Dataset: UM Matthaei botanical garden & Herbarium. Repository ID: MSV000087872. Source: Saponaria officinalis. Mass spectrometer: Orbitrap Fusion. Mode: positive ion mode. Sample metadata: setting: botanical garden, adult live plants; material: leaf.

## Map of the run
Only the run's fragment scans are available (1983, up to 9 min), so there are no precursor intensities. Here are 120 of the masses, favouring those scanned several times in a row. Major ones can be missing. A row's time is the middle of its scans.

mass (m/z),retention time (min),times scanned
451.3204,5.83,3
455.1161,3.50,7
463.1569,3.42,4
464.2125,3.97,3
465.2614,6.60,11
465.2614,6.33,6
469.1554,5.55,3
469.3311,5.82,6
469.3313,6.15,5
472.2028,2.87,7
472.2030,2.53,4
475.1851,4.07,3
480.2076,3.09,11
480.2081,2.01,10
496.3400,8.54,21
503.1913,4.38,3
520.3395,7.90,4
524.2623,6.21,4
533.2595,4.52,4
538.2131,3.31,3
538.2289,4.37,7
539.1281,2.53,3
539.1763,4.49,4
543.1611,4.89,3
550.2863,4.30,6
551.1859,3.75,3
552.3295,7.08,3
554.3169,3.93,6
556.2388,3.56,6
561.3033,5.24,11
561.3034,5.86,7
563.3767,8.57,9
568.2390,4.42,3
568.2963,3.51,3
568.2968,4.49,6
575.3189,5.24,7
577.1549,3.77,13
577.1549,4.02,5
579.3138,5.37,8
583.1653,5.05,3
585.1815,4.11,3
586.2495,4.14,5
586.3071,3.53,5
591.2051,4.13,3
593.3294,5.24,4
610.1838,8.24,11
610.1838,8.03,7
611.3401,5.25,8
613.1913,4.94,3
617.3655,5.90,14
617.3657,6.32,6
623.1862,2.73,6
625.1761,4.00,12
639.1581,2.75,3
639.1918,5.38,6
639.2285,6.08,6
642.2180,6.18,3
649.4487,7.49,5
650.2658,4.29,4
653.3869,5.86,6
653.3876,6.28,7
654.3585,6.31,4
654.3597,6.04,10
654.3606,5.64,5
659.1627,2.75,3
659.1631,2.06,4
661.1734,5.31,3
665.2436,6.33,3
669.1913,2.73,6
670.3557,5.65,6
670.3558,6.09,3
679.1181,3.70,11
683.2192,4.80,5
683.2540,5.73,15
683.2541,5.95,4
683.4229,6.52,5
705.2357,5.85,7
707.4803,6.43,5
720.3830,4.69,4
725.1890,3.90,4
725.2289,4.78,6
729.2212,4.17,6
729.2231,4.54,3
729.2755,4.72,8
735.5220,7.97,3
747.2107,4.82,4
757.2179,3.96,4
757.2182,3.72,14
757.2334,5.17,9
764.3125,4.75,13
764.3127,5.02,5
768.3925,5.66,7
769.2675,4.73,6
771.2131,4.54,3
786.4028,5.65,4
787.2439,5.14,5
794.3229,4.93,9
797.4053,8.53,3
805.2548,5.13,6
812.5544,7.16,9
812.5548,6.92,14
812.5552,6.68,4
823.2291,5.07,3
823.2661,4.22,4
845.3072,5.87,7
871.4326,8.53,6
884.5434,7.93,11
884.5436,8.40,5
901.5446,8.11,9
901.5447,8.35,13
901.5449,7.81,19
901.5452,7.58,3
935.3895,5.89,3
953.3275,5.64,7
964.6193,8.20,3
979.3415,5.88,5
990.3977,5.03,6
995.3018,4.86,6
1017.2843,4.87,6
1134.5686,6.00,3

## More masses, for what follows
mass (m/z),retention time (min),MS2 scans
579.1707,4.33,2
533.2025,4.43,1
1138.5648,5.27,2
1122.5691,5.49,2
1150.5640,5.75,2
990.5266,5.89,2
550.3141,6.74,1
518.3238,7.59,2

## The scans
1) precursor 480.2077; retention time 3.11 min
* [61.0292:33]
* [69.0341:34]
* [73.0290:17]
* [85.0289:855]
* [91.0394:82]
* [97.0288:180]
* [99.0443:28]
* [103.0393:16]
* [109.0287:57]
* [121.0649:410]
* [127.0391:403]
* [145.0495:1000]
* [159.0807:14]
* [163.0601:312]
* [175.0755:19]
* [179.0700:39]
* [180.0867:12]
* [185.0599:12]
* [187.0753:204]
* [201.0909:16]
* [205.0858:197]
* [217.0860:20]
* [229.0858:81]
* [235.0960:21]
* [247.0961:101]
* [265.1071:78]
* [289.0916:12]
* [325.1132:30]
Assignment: Tentatively OCC1OC(OCCc2ccc(OC3OC(CO)C(O)C(O)C3O)cc2)C(O)C(O)C1O or a related isomer (C20H30O12, [M+NH4]+).
Fragment ions: 85.0289: C4H5O2+; 91.0394: C3H7O3+; 97.0288: C5H5O2+; 109.0287: C6H5O2+; 121.0649: C8H9O+; 145.0495: C6H9O4+; 163.0601: C6H11O5+; 187.0753: C12H11O2+; 205.0858: C12H13O3+; 229.0858: C14H13O3+; 247.0961: C14H15O4+

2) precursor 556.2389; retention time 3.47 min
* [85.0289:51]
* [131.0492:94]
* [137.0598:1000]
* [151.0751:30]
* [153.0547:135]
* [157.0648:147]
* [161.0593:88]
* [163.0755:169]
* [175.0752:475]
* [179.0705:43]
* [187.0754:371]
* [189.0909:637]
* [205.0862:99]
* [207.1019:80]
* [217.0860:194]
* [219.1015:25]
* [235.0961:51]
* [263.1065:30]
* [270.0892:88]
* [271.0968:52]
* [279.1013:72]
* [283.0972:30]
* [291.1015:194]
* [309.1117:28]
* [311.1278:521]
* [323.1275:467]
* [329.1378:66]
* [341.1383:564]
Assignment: [M+NH4]+ of C26H34O12; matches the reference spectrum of C1(CO)OC(Oc2ccc(C3OCC(C(O)c4ccc(O)c(OC)c4)C3CO)cc2OC)C(O)C(O)C1O. No standard was run, so an isomer is possible. Belongs to Lignans, neolignans and related compounds / Lignan glycosides.
Fragment ions: 137.0598: C8H9O2+; 153.0547: C8H9O3+; 157.0648: C11H9O+; 163.0755: C10H11O2+; 175.0752: C11H11O2+; 187.0754: C12H11O2+; 189.0909: C12H13O2+; 205.0862: C12H13O3+; 207.1019: C12H15O3+; 217.0860: C13H13O3+; 271.0968: C16H15O4+; 279.1013: C18H15O3+; 291.1015: C19H15O3+

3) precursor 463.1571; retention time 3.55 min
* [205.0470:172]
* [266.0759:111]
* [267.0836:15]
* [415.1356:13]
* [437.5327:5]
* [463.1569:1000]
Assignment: Tentatively COc1cc(C(O)C(CO)Oc2c(OC)cc(C(O)C(O)CO)cc2OC)ccc1O (C21H28O10, [M+Na]+).
Fragment ions: 205.0470: C9H10NaO4+; 266.0759: C11H15NaO6+•; 267.0836: C11H16NaO6+; 415.1356: C20H24NaO8+ loss of CH4O2; 463.1569: C21H28NaO10+ (precursor)
Ranked candidates for C21H28O10 [M+Na]+: 0.61 COc1cc(C(O)C(CO)Oc2c(OC)cc(C(O)C(O)CO)cc2OC)ccc1O; 0.39 not listed

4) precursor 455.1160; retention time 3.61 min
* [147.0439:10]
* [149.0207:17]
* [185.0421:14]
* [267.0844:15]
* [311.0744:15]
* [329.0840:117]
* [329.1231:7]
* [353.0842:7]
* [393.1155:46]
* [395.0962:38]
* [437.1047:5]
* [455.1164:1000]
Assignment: Neutral formula C18H24O12 ([M+Na]+); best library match Licoagroside B, SMILES Cc1occc(=O)c1OC1OC(COC(=O)CC(C)(O)CC(=O)O)C(O)C(O)C1O. Stereochemistry is not determined. Compound class: Saccharolipids.
Fragment ions: 149.0207: C6H6NaO3+; 185.0421: C6H10NaO5+; 267.0844: C11H16NaO6+; 311.0744: C12H16NaO8+; 329.0840: C12H18NaO9+; 353.0842: C14H18NaO9+; 393.1155: C17H22NaO9+ loss of CH2O3; 395.0962: C16H20NaO10+ loss of C2H4O2; 455.1164: C18H24NaO12+ (precursor)

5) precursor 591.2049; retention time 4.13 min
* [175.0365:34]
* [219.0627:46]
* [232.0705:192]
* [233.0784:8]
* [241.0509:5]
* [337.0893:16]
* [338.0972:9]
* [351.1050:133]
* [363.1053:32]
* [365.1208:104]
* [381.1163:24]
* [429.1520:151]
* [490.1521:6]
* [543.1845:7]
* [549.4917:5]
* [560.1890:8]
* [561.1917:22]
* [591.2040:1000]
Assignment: Tentatively Citrusin B, COc1cc(C(O)C(CO)Oc2c(OC)cc(C=CCO)cc2OC)ccc1OC1OC(CO)C(O)C(O)C1O or a related isomer (C27H36O13, [M+Na]+). Class: Lignan glycosides.
Fragment ions: 175.0365: C8H8NaO3+; 219.0627: C10H12NaO4+; 232.0705: C11H13NaO4+•; 337.0893: C14H18NaO8+; 351.1050: C15H20NaO8+; 363.1053: C16H20NaO8+; 365.1208: C16H22NaO8+; 381.1163: C16H22NaO9+; 429.1520: C21H26NaO8+; 591.2040: C27H36NaO13+ (precursor)

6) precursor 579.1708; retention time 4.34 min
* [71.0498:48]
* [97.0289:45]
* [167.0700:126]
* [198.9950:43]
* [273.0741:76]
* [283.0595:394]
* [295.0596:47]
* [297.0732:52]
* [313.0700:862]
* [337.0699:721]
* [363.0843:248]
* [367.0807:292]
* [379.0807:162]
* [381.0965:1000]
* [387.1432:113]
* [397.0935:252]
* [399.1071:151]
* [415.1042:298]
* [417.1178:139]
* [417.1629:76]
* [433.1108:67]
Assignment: Tentatively CC1OC(c2c(OC3OC(CO)C(O)C(O)C3O)cc3oc(-c4ccc(O)cc4)cc(=O)c3c2O)C(O)C(O)C1O or a related isomer (C27H30O14, [M+H]+). Class: Flavonoids.
Fragment ions: 71.0498: C4H7O+; 97.0289: C5H5O2+; 167.0700: C9H11O3+; 283.0595: C16H11O5+; 295.0596: C17H11O5+; 313.0700: C17H13O6+; 337.0699: C19H13O6+; 367.0807: C20H15O7+; 381.0965: C21H17O7+; 387.1432: C21H23O7+; 399.1071: C21H19O8+; 417.1178: C21H21O9+

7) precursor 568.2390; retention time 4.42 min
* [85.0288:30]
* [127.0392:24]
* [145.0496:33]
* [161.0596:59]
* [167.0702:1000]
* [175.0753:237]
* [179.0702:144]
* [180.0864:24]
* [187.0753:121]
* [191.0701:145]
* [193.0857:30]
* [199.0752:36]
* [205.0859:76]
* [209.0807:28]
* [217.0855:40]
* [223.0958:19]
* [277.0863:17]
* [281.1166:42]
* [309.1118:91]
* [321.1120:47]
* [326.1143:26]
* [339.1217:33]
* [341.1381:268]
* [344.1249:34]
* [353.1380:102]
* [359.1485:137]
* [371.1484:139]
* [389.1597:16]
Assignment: Tentatively Scorzonoside, COc1cc(C2Oc3c(OC)cc(C=CCO)cc3C2CO)cc(OC)c1OC1OC(CO)C(O)C(O)C1O or a related isomer (C27H34O12, [M+NH4]+). Class: 2-arylbenzofuran flavonoids.
Fragment ions: 161.0596: C10H9O2+; 167.0702: C9H11O3+; 175.0753: C11H11O2+; 179.0702: C10H11O3+; 187.0753: C12H11O2+; 191.0701: C11H11O3+; 205.0859: C12H13O3+; 281.1166: C18H17O3+; 309.1118: C19H17O4+; 341.1381: C20H21O5+; 359.1485: C20H23O6+; 371.1484: C21H23O6+
Ranked candidates for C27H34O12 [M+NH4]+: 0.13 Scorzonoside, COc1cc(C2Oc3c(OC)cc(C=CCO)cc3C2CO)cc(OC)c1OC1OC(CO)C(O)C(O)C1O; 0.04 COc1cc(C2Oc3c(OC)cc(C=CCO)cc3C2COC2OC(CO)C(O)C(O)C2O)cc(OC)c1O; 0.83 not listed

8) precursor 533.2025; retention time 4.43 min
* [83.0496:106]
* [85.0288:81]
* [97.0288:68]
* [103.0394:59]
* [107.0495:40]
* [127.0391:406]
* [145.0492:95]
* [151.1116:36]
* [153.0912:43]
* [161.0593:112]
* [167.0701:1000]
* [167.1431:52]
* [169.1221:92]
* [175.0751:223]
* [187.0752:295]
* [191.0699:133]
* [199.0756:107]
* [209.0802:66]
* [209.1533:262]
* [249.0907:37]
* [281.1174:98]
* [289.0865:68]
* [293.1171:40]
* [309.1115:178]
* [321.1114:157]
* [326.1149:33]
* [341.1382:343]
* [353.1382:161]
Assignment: Appears at about the same time as scan 7, and the two masses fit one molecule, C27H34O12, as [M+NH4]+ there and [M+H-H2O]+ here. Going by this scan only: Tentatively COc1cc(C2Oc3c(OC)cc(C=CCO)cc3C2COC2OC(CO)C(O)C(O)C2O)cc(OC)c1O or a related isomer (C27H34O12, [M+H-H2O]+). Class: 2-arylbenzofuran flavonoids.
Fragment ions: 83.0496: C5H7O+; 85.0288: C4H5O2+; 97.0288: C5H5O2+; 103.0394: C4H7O3+; 145.0492: C6H9O4+; 153.0912: C9H13O2+; 161.0593: C10H9O2+; 167.0701: C9H11O3+; 167.1431: C11H19O+; 169.1221: C10H17O2+; 175.0751: C11H11O2+; 187.0752: C12H11O2+; 191.0699: C11H11O3+; 199.0756: C13H11O2+; 209.0802: C11H13O4+; 209.1533: C13H21O2+; 281.1174: C18H17O3+; 289.0865: C19H13O3+; 293.1171: C19H17O3+; 309.1115: C19H17O4+; 321.1114: C20H17O4+; 341.1382: C20H21O5+; 353.1382: C21H21O5+

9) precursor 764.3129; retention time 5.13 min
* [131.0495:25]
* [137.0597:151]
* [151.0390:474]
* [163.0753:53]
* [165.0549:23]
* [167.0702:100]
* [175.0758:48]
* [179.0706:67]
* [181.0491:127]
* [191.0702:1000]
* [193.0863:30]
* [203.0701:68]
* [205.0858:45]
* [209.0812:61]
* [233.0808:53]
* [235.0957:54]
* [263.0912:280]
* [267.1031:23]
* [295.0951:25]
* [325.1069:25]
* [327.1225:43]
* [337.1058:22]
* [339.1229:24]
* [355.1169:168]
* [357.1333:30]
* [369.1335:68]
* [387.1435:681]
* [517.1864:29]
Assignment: Tentatively COc1cc(C2OC(c3cc(OC)c(OC(CO)C(O)c4ccc(OC5OC(CO)C(O)C(O)C5O)c(OC)c4)c(OC)c3)C3COCC23)ccc1O or a related isomer (C37H46O16, [M+NH4]+). Class: Lignan glycosides.
Fragment ions: 137.0597: C8H9O2+; 151.0390: C8H7O3+; 163.0753: C10H11O2+; 167.0702: C9H11O3+; 175.0758: C11H11O2+; 179.0706: C10H11O3+; 181.0491: C9H9O4+; 191.0702: C11H11O3+; 203.0701: C12H11O3+; 205.0858: C12H13O3+; 209.0812: C11H13O4+; 233.0808: C13H13O4+; 235.0957: C13H15O4+; 263.0912: C14H15O5+; 327.1225: C19H19O5+; 355.1169: C20H19O6+; 369.1335: C21H21O6+; 387.1435: C21H23O7+

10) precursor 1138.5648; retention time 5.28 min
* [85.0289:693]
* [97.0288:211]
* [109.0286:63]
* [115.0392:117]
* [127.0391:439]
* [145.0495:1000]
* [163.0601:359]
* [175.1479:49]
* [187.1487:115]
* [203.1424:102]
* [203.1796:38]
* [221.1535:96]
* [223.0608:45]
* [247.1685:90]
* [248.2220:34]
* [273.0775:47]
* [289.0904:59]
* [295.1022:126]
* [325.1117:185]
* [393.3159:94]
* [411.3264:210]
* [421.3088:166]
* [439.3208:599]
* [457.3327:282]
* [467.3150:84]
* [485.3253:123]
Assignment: [M+NH4]+ of C53H84O25. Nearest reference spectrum Saponarioside G, CC1(C)CCC2(C(=O)OC3OC(COC4OC(CO)C(O)C(O)C4O)C(O)C(OC4OC(CO)C(O)C(O)C4O)C3O)C(O)CC3(C)C(=CCC4C5(C)CCC(OC6OCC(O)C(O)C6O)C(C)(C(=O)O)C5CCC43C)C2C1; the fit is partial, so an isomer is as likely. Belongs to Prenol lipids.
Fragment ions: 85.0289: C4H5O2+; 97.0288: C5H5O2+; 115.0392: C5H7O3+; 145.0495: C6H9O4+; 163.0601: C6H11O5+; 295.1022: C11H19O9+; 439.3208: C29H43O3+; 457.3327: C29H45O4+; 485.3253: C30H45O5+

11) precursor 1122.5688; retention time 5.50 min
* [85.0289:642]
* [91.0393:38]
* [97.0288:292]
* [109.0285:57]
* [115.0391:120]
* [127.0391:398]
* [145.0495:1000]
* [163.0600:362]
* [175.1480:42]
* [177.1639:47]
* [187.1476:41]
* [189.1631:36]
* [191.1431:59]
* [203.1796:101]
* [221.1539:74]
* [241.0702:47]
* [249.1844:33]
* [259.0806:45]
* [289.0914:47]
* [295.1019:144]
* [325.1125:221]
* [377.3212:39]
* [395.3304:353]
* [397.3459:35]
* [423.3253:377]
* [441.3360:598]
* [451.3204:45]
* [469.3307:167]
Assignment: Tentatively CC1(C)CCC2(C(=O)OC3OC(COC4OC(CO)C(O)C(O)C4OC4OC(CO)C(O)C(O)C4O)C(O)C(O)C3O)CCC3(C)C(=CCC4C5(C)CCC(OC6OC(CO)C(O)C6O)C(C)(C(=O)O)C5CCC43C)C2C1 or a related isomer (C53H84O24, [M+NH4]+). Class: Prenol lipids.
Fragment ions: 85.0289: C4H5O2+; 97.0288: C5H5O2+; 109.0285: C6H5O2+; 115.0391: C5H7O3+; 145.0495: C6H9O4+; 163.0600: C6H11O5+; 175.1480: C13H19+; 177.1639: C13H21+; 187.1476: C14H19+; 191.1431: C13H19O+; 203.1796: C15H23+; 221.1539: C14H21O2+; 241.0702: C11H13O6+; 259.0806: C11H15O7+; 289.0914: C12H17O8+; 295.1019: C11H19O9+; 325.1125: C12H21O10+; 395.3304: C28H43O+; 423.3253: C29H43O2+; 441.3360: C29H45O3+; 451.3204: C30H43O3+; 469.3307: C30H45O4+

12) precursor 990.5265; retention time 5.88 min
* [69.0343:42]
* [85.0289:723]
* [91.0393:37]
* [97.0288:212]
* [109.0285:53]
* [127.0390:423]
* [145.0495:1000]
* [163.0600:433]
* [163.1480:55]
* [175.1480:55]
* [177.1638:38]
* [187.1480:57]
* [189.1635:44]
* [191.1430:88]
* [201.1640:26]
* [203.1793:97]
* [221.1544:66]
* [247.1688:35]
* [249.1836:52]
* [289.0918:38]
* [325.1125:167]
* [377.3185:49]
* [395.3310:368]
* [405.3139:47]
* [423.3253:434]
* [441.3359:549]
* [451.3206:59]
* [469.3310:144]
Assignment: Tentatively CC1(C)CCC2(C(=O)OC3OC(COC4OC(CO)C(O)C(O)C4O)C(O)C(O)C3O)CCC3(C)C(=CCC4C5(C)CCC(OC6OC(CO)C(O)C(O)C6O)C(C)(C(=O)O)C5CCC43C)C2C1 or a related isomer (C48H76O20, [M+NH4]+).
Fragment ions: 69.0343: C4H5O+; 85.0289: C4H5O2+; 97.0288: C5H5O2+; 109.0285: C6H5O2+; 145.0495: C6H9O4+; 163.0600: C6H11O5+; 163.1480: C12H19+; 175.1480: C13H19+; 187.1480: C14H19+; 189.1635: C14H21+; 191.1430: C13H19O+; 203.1793: C15H23+; 221.1544: C14H21O2+; 325.1125: C12H21O10+; 395.3310: C28H43O+; 423.3253: C29H43O2+; 441.3359: C29H45O3+; 451.3206: C30H43O3+; 469.3310: C30H45O4+
Ranked candidates for C48H76O20 [M+NH4]+: 0.09 CC1(C)CCC2(C(=O)OC3OC(COC4OC(CO)C(O)C(O)C4O)C(O)C(O)C3O)CCC3(C)C(=CCC4C5(C)CCC(OC6OC(CO)C(O)C(O)C6O)C(C)(C(=O)O)C5CCC43C)C2C1; 0.08 CC1(C)CCC2(C(=O)OC3OC(COC4OC(CO)C(O)C(O)C4O)C(O)C(OC4OC(CO)C(O)C(O)C4O)C3O)CCC3(C)C(=CCC4C5(C)CCC(O)C(C)(C(=O)O)C5CCC43C)C2C1; 0.83 not listed

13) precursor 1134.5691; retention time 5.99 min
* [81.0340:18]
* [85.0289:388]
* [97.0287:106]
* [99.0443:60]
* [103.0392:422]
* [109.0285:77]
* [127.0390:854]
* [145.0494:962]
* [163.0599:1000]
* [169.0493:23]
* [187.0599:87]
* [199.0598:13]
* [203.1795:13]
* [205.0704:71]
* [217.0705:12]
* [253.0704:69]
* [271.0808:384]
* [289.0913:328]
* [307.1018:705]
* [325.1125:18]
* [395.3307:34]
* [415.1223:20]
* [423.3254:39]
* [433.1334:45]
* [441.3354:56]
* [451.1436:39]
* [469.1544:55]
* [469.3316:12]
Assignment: Tentatively CC1(C)CCC2(C(=O)OC3OC(COC4OC(CO)C(O)C(O)C4O)C(O)C(OC4OC(COC(=O)CC(C)(O)CC(=O)O)C(O)C(O)C4O)C3O)CCC3(C)C(=CCC4C5(C)CCC(O)C(C)(C(=O)O)C5CCC43C)C2C1 or a related isomer (C54H84O24, [M+NH4]+). Class: Organooxygen compounds.
Fragment ions: 85.0289: C4H5O2+; 97.0287: C5H5O2+; 99.0443: C5H7O2+; 103.0392: C4H7O3+; 109.0285: C6H5O2+; 145.0494: C6H9O4+; 163.0599: C6H11O5+; 187.0599: C8H11O5+; 205.0704: C8H13O6+; 253.0704: C12H13O6+; 271.0808: C12H15O7+; 289.0913: C12H17O8+; 307.1018: C12H19O9+; 433.1334: C18H25O12+; 441.3354: C29H45O3+; 469.1544: C18H29O14+
Ranked candidates for C54H84O24 [M+NH4]+: 0.17 CC1(C)CCC2(C(=O)OC3OC(COC4OC(CO)C(O)C(O)C4O)C(O)C(OC4OC(COC(=O)CC(C)(O)CC(=O)O)C(O)C(O)C4O)C3O)CCC3(C)C(=CCC4C5(C)CCC(O)C(C)(C(=O)O)C5CCC43C)C2C1; 0.06 CC1(C)CCC2(C(=O)OC3OC(COC4OC(COC(=O)CC(C)(O)CC(=O)O)C(O)C(O)C4O)C(O)C(OC4OC(CO)C(O)C(O)C4O)C3O)CCC3(C)C(=CCC4C5(C)CCC(O)C(C)(C(=O)O)C5CCC43C)C2C1; 0.04 CC1(C)CCC2(C(=O)OC3OC(COC4OC(COC(=O)CC(C)(O)CC(=O)O)C(O)C(O)C4O)C(O)C(O)C3O)CCC3(C)C(=CCC4C5(C)CCC(OC6OC(CO)C(O)C(O)C6O)C(C)(C(=O)O)C5CCC43C)C2C1; 0.73 not listed

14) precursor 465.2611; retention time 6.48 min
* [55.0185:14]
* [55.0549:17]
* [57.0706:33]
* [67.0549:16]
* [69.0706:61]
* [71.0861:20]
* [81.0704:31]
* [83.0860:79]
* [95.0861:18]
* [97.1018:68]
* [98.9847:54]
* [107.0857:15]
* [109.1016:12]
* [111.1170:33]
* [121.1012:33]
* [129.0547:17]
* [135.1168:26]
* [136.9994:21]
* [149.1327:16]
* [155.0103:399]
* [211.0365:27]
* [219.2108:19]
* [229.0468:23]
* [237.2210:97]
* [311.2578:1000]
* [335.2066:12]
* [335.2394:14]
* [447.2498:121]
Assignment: A weak lead: LPG 16:1, C22H43O9P, [M+H-H2O]+.
Fragment ions: 69.0706: C5H9+; 83.0860: C6H11+; 97.1018: C7H13+; 98.9847: H4O4P+; 155.0103: C3H8O5P+; 237.2210: C16H29O+; 311.2578: C19H35O3+; 447.2498: C22H40O7P+ loss of H2O

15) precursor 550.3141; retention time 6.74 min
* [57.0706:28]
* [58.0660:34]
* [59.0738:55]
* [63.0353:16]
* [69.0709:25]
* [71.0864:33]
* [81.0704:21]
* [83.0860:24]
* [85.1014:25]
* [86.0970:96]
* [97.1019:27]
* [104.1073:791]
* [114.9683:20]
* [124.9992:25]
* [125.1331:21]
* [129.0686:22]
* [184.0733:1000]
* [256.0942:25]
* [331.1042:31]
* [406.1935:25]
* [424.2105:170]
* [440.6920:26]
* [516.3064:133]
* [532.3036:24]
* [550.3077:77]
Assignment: A weak lead: LPC 18:3;O2, C26H48NO9P, [M+H]+.
Fragment ions: 86.0970: C5H12N+; 104.1073: C5H14NO+; 184.0733: C5H15NO4P+; 424.2105: C18H35NO8P+; 550.3077: C26H49NO9P+ (precursor)

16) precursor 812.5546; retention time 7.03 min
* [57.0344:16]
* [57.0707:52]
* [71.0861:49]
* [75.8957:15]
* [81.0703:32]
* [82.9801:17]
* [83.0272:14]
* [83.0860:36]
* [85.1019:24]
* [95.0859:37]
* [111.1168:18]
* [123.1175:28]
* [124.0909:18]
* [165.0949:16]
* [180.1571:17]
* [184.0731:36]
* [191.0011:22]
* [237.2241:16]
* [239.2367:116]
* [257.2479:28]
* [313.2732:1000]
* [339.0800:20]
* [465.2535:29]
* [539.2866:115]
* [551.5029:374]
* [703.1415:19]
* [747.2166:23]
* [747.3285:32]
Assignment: Fragments are those of a sulfoquinovosyldiacylglycerol. Mass fits SQDG 16:0_16:0, C41H78O12S, as [M+NH4]+. The spectrum gives chain length, not branching or attachment site.
Fragment ions: 57.0707: C4H9+; 71.0861: C5H11+; 239.2367: C16H31O+; 313.2732: C19H37O3+; 551.5029: C35H67O4+

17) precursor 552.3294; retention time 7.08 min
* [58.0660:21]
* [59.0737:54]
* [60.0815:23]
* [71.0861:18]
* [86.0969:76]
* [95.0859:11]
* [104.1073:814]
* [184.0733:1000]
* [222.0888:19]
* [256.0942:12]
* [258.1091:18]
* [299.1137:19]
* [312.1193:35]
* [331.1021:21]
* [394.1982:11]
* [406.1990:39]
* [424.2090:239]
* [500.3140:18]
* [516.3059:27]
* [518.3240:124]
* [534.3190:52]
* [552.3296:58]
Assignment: A weak lead: LPC 18:2;O2, C26H50NO9P, [M+H]+.
Fragment ions: 86.0969: C5H12N+; 104.1073: C5H14NO+; 184.0733: C5H15NO4P+; 424.2090: C18H35NO8P+; 534.3190: C26H49NO8P+ loss of H2O; 552.3296: C26H51NO9P+ (precursor)

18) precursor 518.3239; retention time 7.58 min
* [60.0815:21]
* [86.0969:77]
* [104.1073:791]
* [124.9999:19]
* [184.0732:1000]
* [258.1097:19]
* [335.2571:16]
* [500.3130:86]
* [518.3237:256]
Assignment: Fragments are those of a lysophosphatidylcholine. Mass fits LPC 18:3, C26H48NO7P, as [M+H]+.
Fragment ions: 86.0969: C5H12N+; 104.1073: C5H14NO+; 184.0732: C5H15NO4P+; 500.3130: C26H47NO6P+ loss of H2O; 518.3237: C26H49NO7P+ (precursor)

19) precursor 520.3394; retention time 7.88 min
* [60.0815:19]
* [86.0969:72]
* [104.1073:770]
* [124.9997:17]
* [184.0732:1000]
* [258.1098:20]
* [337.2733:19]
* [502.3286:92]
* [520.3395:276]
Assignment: LPC 18:2, C26H50NO7P, [M+H]+; lysophosphatidylcholine by its class-specific fragments.
Fragment ions: 86.0969: C5H12N+; 104.1073: C5H14NO+; 184.0732: C5H15NO4P+; 502.3286: C26H49NO6P+ loss of H2O; 520.3395: C26H51NO7P+ (precursor)

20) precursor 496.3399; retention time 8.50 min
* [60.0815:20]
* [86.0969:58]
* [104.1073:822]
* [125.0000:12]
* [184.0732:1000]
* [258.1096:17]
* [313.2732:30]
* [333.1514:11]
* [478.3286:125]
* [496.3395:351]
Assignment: LPC 16:0, C24H50NO7P, [M+H]+; lysophosphatidylcholine by its class-specific fragments.
Fragment ions: 86.0969: C5H12N+; 104.1073: C5H14NO+; 184.0732: C5H15NO4P+; 478.3286: C24H49NO6P+ loss of H2O; 496.3395: C24H51NO7P+ (precursor)

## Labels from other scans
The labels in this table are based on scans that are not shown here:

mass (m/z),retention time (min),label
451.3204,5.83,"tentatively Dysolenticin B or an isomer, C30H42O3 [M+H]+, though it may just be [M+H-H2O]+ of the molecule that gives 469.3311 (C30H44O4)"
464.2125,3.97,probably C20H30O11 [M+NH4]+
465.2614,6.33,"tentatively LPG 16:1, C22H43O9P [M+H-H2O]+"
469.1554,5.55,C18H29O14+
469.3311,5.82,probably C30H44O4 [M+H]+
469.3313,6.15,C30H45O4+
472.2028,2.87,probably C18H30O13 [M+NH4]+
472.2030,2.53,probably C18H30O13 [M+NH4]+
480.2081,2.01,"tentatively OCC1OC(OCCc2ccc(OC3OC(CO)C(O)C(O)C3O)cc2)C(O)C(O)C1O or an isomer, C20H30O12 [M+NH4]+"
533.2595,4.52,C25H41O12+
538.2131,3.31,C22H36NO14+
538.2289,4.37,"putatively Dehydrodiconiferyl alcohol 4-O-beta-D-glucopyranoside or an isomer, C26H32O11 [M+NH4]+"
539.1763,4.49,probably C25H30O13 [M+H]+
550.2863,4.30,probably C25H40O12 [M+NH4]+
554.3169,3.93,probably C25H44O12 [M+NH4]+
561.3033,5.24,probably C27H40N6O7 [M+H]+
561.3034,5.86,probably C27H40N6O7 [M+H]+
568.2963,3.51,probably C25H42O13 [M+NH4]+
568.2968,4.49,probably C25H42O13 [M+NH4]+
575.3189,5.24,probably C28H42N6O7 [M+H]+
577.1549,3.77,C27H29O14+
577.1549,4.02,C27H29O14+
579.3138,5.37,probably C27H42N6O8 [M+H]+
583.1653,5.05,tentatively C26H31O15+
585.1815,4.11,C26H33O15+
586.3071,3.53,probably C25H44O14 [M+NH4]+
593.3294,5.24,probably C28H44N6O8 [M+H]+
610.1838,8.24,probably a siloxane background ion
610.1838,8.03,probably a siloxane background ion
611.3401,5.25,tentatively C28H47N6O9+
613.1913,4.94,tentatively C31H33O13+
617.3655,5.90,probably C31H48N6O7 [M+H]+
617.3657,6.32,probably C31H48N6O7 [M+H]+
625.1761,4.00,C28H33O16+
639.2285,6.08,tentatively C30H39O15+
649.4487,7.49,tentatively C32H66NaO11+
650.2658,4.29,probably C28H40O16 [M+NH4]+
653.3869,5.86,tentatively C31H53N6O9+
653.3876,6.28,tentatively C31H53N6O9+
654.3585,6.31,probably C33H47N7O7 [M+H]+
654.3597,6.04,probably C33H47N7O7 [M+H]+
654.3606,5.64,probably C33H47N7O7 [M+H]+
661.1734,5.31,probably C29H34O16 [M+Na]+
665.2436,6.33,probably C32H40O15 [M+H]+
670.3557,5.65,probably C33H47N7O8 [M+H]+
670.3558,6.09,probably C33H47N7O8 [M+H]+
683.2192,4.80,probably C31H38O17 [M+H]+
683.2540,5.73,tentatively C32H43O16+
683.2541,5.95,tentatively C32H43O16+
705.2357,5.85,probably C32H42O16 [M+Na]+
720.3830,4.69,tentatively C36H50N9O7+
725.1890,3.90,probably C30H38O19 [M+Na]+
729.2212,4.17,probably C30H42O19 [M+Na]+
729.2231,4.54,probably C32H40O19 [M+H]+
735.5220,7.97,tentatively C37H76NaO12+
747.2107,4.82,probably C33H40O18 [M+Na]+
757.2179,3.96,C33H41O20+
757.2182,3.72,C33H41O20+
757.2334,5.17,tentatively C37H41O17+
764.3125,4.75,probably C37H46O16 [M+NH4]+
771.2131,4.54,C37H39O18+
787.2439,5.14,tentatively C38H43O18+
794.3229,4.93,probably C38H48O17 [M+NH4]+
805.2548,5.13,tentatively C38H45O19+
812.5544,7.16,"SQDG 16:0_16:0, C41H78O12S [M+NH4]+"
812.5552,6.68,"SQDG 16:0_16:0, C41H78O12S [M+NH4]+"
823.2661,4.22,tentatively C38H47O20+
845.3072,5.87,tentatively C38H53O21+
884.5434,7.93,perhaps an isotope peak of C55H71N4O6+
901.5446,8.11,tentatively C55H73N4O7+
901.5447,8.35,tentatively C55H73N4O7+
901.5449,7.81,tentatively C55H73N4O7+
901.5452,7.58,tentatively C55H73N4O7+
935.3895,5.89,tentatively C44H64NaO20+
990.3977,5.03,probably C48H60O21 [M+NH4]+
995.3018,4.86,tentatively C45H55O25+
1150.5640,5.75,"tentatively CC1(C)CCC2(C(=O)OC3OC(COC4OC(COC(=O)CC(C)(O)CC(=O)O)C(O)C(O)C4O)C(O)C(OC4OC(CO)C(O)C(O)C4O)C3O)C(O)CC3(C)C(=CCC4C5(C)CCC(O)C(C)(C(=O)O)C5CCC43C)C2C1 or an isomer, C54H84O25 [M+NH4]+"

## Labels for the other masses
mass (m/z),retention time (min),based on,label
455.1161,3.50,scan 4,"putatively Licoagroside B or an isomer, C18H24O12 [M+Na]+"
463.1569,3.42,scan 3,"tentatively COc1cc(C(O)C(CO)Oc2c(OC)cc(C(O)C(O)CO)cc2OC)ccc1O, C21H28O10 [M+Na]+"
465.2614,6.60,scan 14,"tentatively LPG 16:1, C22H43O9P [M+H-H2O]+"
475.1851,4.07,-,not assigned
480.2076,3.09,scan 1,"tentatively OCC1OC(OCCc2ccc(OC3OC(CO)C(O)C(O)C3O)cc2)C(O)C(O)C1O or an isomer, C20H30O12 [M+NH4]+"
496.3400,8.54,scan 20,"LPC 16:0, C24H50NO7P [M+H]+"
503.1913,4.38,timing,probably [M+H-H2O]+ of the molecule that gives 538.2289 (C26H32O11)
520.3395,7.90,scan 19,"LPC 18:2, C26H50NO7P [M+H]+"
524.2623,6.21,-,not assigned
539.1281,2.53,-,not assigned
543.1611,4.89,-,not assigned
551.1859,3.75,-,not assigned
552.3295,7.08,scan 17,"tentatively LPC 18:2;O2, C26H50NO9P [M+H]+"
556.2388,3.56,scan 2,"putatively COc1cc(C(O)C2COC(c3ccc(OC4OC(CO)C(O)C(O)C4O)c(OC)c3)C2CO)ccc1O or an isomer, C26H34O12 [M+NH4]+"
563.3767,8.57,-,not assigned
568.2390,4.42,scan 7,"tentatively Scorzonoside or an isomer, C27H34O12 [M+NH4]+"
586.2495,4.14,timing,probably [M+NH4]+ of the molecule that gives 591.2051 (tentatively Citrusin B or an isomer)
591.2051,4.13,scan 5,"tentatively Citrusin B or an isomer, C27H36O13 [M+Na]+"
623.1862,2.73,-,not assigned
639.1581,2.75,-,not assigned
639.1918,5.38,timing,probably [M+H]+ of the molecule that gives 661.1734 (C29H34O16)
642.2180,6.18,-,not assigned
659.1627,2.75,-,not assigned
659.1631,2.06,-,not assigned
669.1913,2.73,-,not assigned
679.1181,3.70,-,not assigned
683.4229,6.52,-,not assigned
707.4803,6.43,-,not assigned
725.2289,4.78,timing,probably [M+H]+ of the molecule that gives 747.2107 (C33H40O18)
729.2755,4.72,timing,probably [M+H-H2O]+ of the molecule that gives 764.3125 (C37H46O16)
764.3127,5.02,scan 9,"tentatively COc1cc(C2OC(c3cc(OC)c(OC(CO)C(O)c4ccc(OC5OC(CO)C(O)C(O)C5O)c(OC)c4)c(OC)c3)C3COCC23)ccc1O or an isomer, C37H46O16 [M+NH4]+"
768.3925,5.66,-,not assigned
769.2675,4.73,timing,probably [M+Na]+ of the molecule that gives 764.3125 (C37H46O16)
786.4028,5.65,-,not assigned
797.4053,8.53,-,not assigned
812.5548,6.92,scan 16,"SQDG 16:0_16:0, C41H78O12S [M+NH4]+"
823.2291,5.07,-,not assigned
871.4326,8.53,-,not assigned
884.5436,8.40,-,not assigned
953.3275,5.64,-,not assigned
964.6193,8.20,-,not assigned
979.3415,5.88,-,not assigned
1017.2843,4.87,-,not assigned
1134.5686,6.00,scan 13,"tentatively CC1(C)CCC2(C(=O)OC3OC(COC4OC(CO)C(O)C(O)C4O)C(O)C(OC4OC(COC(=O)CC(C)(O)CC(=O)O)C(O)C(O)C4O)C3O)CCC3(C)C(=CCC4C5(C)CCC(O)C(C)(C(=O)O)C5CCC43C)C2C1 or an isomer, C54H84O24 [M+NH4]+"
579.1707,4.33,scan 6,"tentatively CC1OC(c2c(OC3OC(CO)C(O)C(O)C3O)cc3oc(-c4ccc(O)cc4)cc(=O)c3c2O)C(O)C(O)C1O or an isomer, C27H30O14 [M+H]+"
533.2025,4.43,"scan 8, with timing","tentatively COc1cc(C2Oc3c(OC)cc(C=CCO)cc3C2COC2OC(CO)C(O)C(O)C2O)cc(OC)c1O or an isomer, C27H34O12 [M+H-H2O]+, though it may just be [M+H-H2O]+ of the molecule that gives 568.2390 (tentatively Scorzonoside or an isomer)"
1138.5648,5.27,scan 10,"tentatively Saponarioside G or an isomer, C53H84O25 [M+NH4]+"
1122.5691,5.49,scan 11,"tentatively CC1(C)CCC2(C(=O)OC3OC(COC4OC(CO)C(O)C(O)C4OC4OC(CO)C(O)C(O)C4O)C(O)C(O)C3O)CCC3(C)C(=CCC4C5(C)CCC(OC6OC(CO)C(O)C6O)C(C)(C(=O)O)C5CCC43C)C2C1 or an isomer, C53H84O24 [M+NH4]+"
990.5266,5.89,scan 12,"tentatively CC1(C)CCC2(C(=O)OC3OC(COC4OC(CO)C(O)C(O)C4O)C(O)C(O)C3O)CCC3(C)C(=CCC4C5(C)CCC(OC6OC(CO)C(O)C(O)C6O)C(C)(C(=O)O)C5CCC43C)C2C1 or an isomer, C48H76O20 [M+NH4]+"
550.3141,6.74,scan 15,"tentatively LPC 18:3;O2, C26H48NO9P [M+H]+"
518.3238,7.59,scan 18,"LPC 18:3, C26H48NO7P [M+H]+"

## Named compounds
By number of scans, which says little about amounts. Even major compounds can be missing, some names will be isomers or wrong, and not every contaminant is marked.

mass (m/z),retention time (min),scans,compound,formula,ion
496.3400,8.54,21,LPC 16:0,C24H50NO7P,[M+H]+
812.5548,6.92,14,SQDG 16:0_16:0,C41H78O12S,[M+NH4]+
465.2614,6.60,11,tentatively LPG 16:1,C22H43O9P,[M+H-H2O]+
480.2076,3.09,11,tentatively OCC1OC(OCCc2ccc(OC3OC(CO)C(O)C(O)C3O)cc2)C(O)C(O)C1O or an isomer,C20H30O12,[M+NH4]+
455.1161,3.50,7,putatively Licoagroside B or an isomer,C18H24O12,[M+Na]+
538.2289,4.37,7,putatively Dehydrodiconiferyl alcohol 4-O-beta-D-glucopyranoside or an isomer,C26H32O11,[M+NH4]+
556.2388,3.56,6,putatively COc1cc(C(O)C2COC(c3ccc(OC4OC(CO)C(O)C(O)C4O)c(OC)c3)C2CO)ccc1O or an isomer,C26H34O12,[M+NH4]+
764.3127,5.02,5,tentatively COc1cc(C2OC(c3cc(OC)c(OC(CO)C(O)c4ccc(OC5OC(CO)C(O)C(O)C5O)c(OC)c4)c(OC)c3)C3COCC23)ccc1O or an isomer,C37H46O16,[M+NH4]+
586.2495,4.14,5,tentatively Citrusin B or an isomer,C27H36O13,probably [M+NH4]+
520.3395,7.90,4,LPC 18:2,C26H50NO7P,[M+H]+
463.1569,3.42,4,tentatively COc1cc(C(O)C(CO)Oc2c(OC)cc(C(O)C(O)CO)cc2OC)ccc1O,C21H28O10,[M+Na]+
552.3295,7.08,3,tentatively LPC 18:2;O2,C26H50NO9P,[M+H]+
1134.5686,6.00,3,tentatively CC1(C)CCC2(C(=O)OC3OC(COC4OC(CO)C(O)C(O)C4O)C(O)C(OC4OC(COC(=O)CC(C)(O)CC(=O)O)C(O)C(O)C4O)C3O)CCC3(C)C(=CCC4C5(C)CCC(O)C(C)(C(=O)O)C5CCC43C)C2C1 or an isomer,C54H84O24,[M+NH4]+
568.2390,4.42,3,tentatively Scorzonoside or an isomer,C27H34O12,[M+NH4]+
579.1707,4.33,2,tentatively CC1OC(c2c(OC3OC(CO)C(O)C(O)C3O)cc3oc(-c4ccc(O)cc4)cc(=O)c3c2O)C(O)C(O)C1O or an isomer,C27H30O14,[M+H]+
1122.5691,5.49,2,tentatively CC1(C)CCC2(C(=O)OC3OC(COC4OC(CO)C(O)C(O)C4OC4OC(CO)C(O)C(O)C4O)C(O)C(O)C3O)CCC3(C)C(=CCC4C5(C)CCC(OC6OC(CO)C(O)C6O)C(C)(C(=O)O)C5CCC43C)C2C1 or an isomer,C53H84O24,[M+NH4]+
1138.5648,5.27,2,tentatively Saponarioside G or an isomer,C53H84O25,[M+NH4]+
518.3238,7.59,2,LPC 18:3,C26H48NO7P,[M+H]+
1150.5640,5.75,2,tentatively CC1(C)CCC2(C(=O)OC3OC(COC4OC(COC(=O)CC(C)(O)CC(=O)O)C(O)C(O)C4O)C(O)C(OC4OC(CO)C(O)C(O)C4O)C3O)C(O)CC3(C)C(=CCC4C5(C)CCC(O)C(C)(C(=O)O)C5CCC43C)C2C1 or an isomer,C54H84O25,[M+NH4]+
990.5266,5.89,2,tentatively CC1(C)CCC2(C(=O)OC3OC(COC4OC(CO)C(O)C(O)C4O)C(O)C(O)C3O)CCC3(C)C(=CCC4C5(C)CCC(OC6OC(CO)C(O)C(O)C6O)C(C)(C(=O)O)C5CCC43C)C2C1 or an isomer,C48H76O20,[M+NH4]+
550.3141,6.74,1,tentatively LPC 18:3;O2,C26H48NO9P,[M+H]+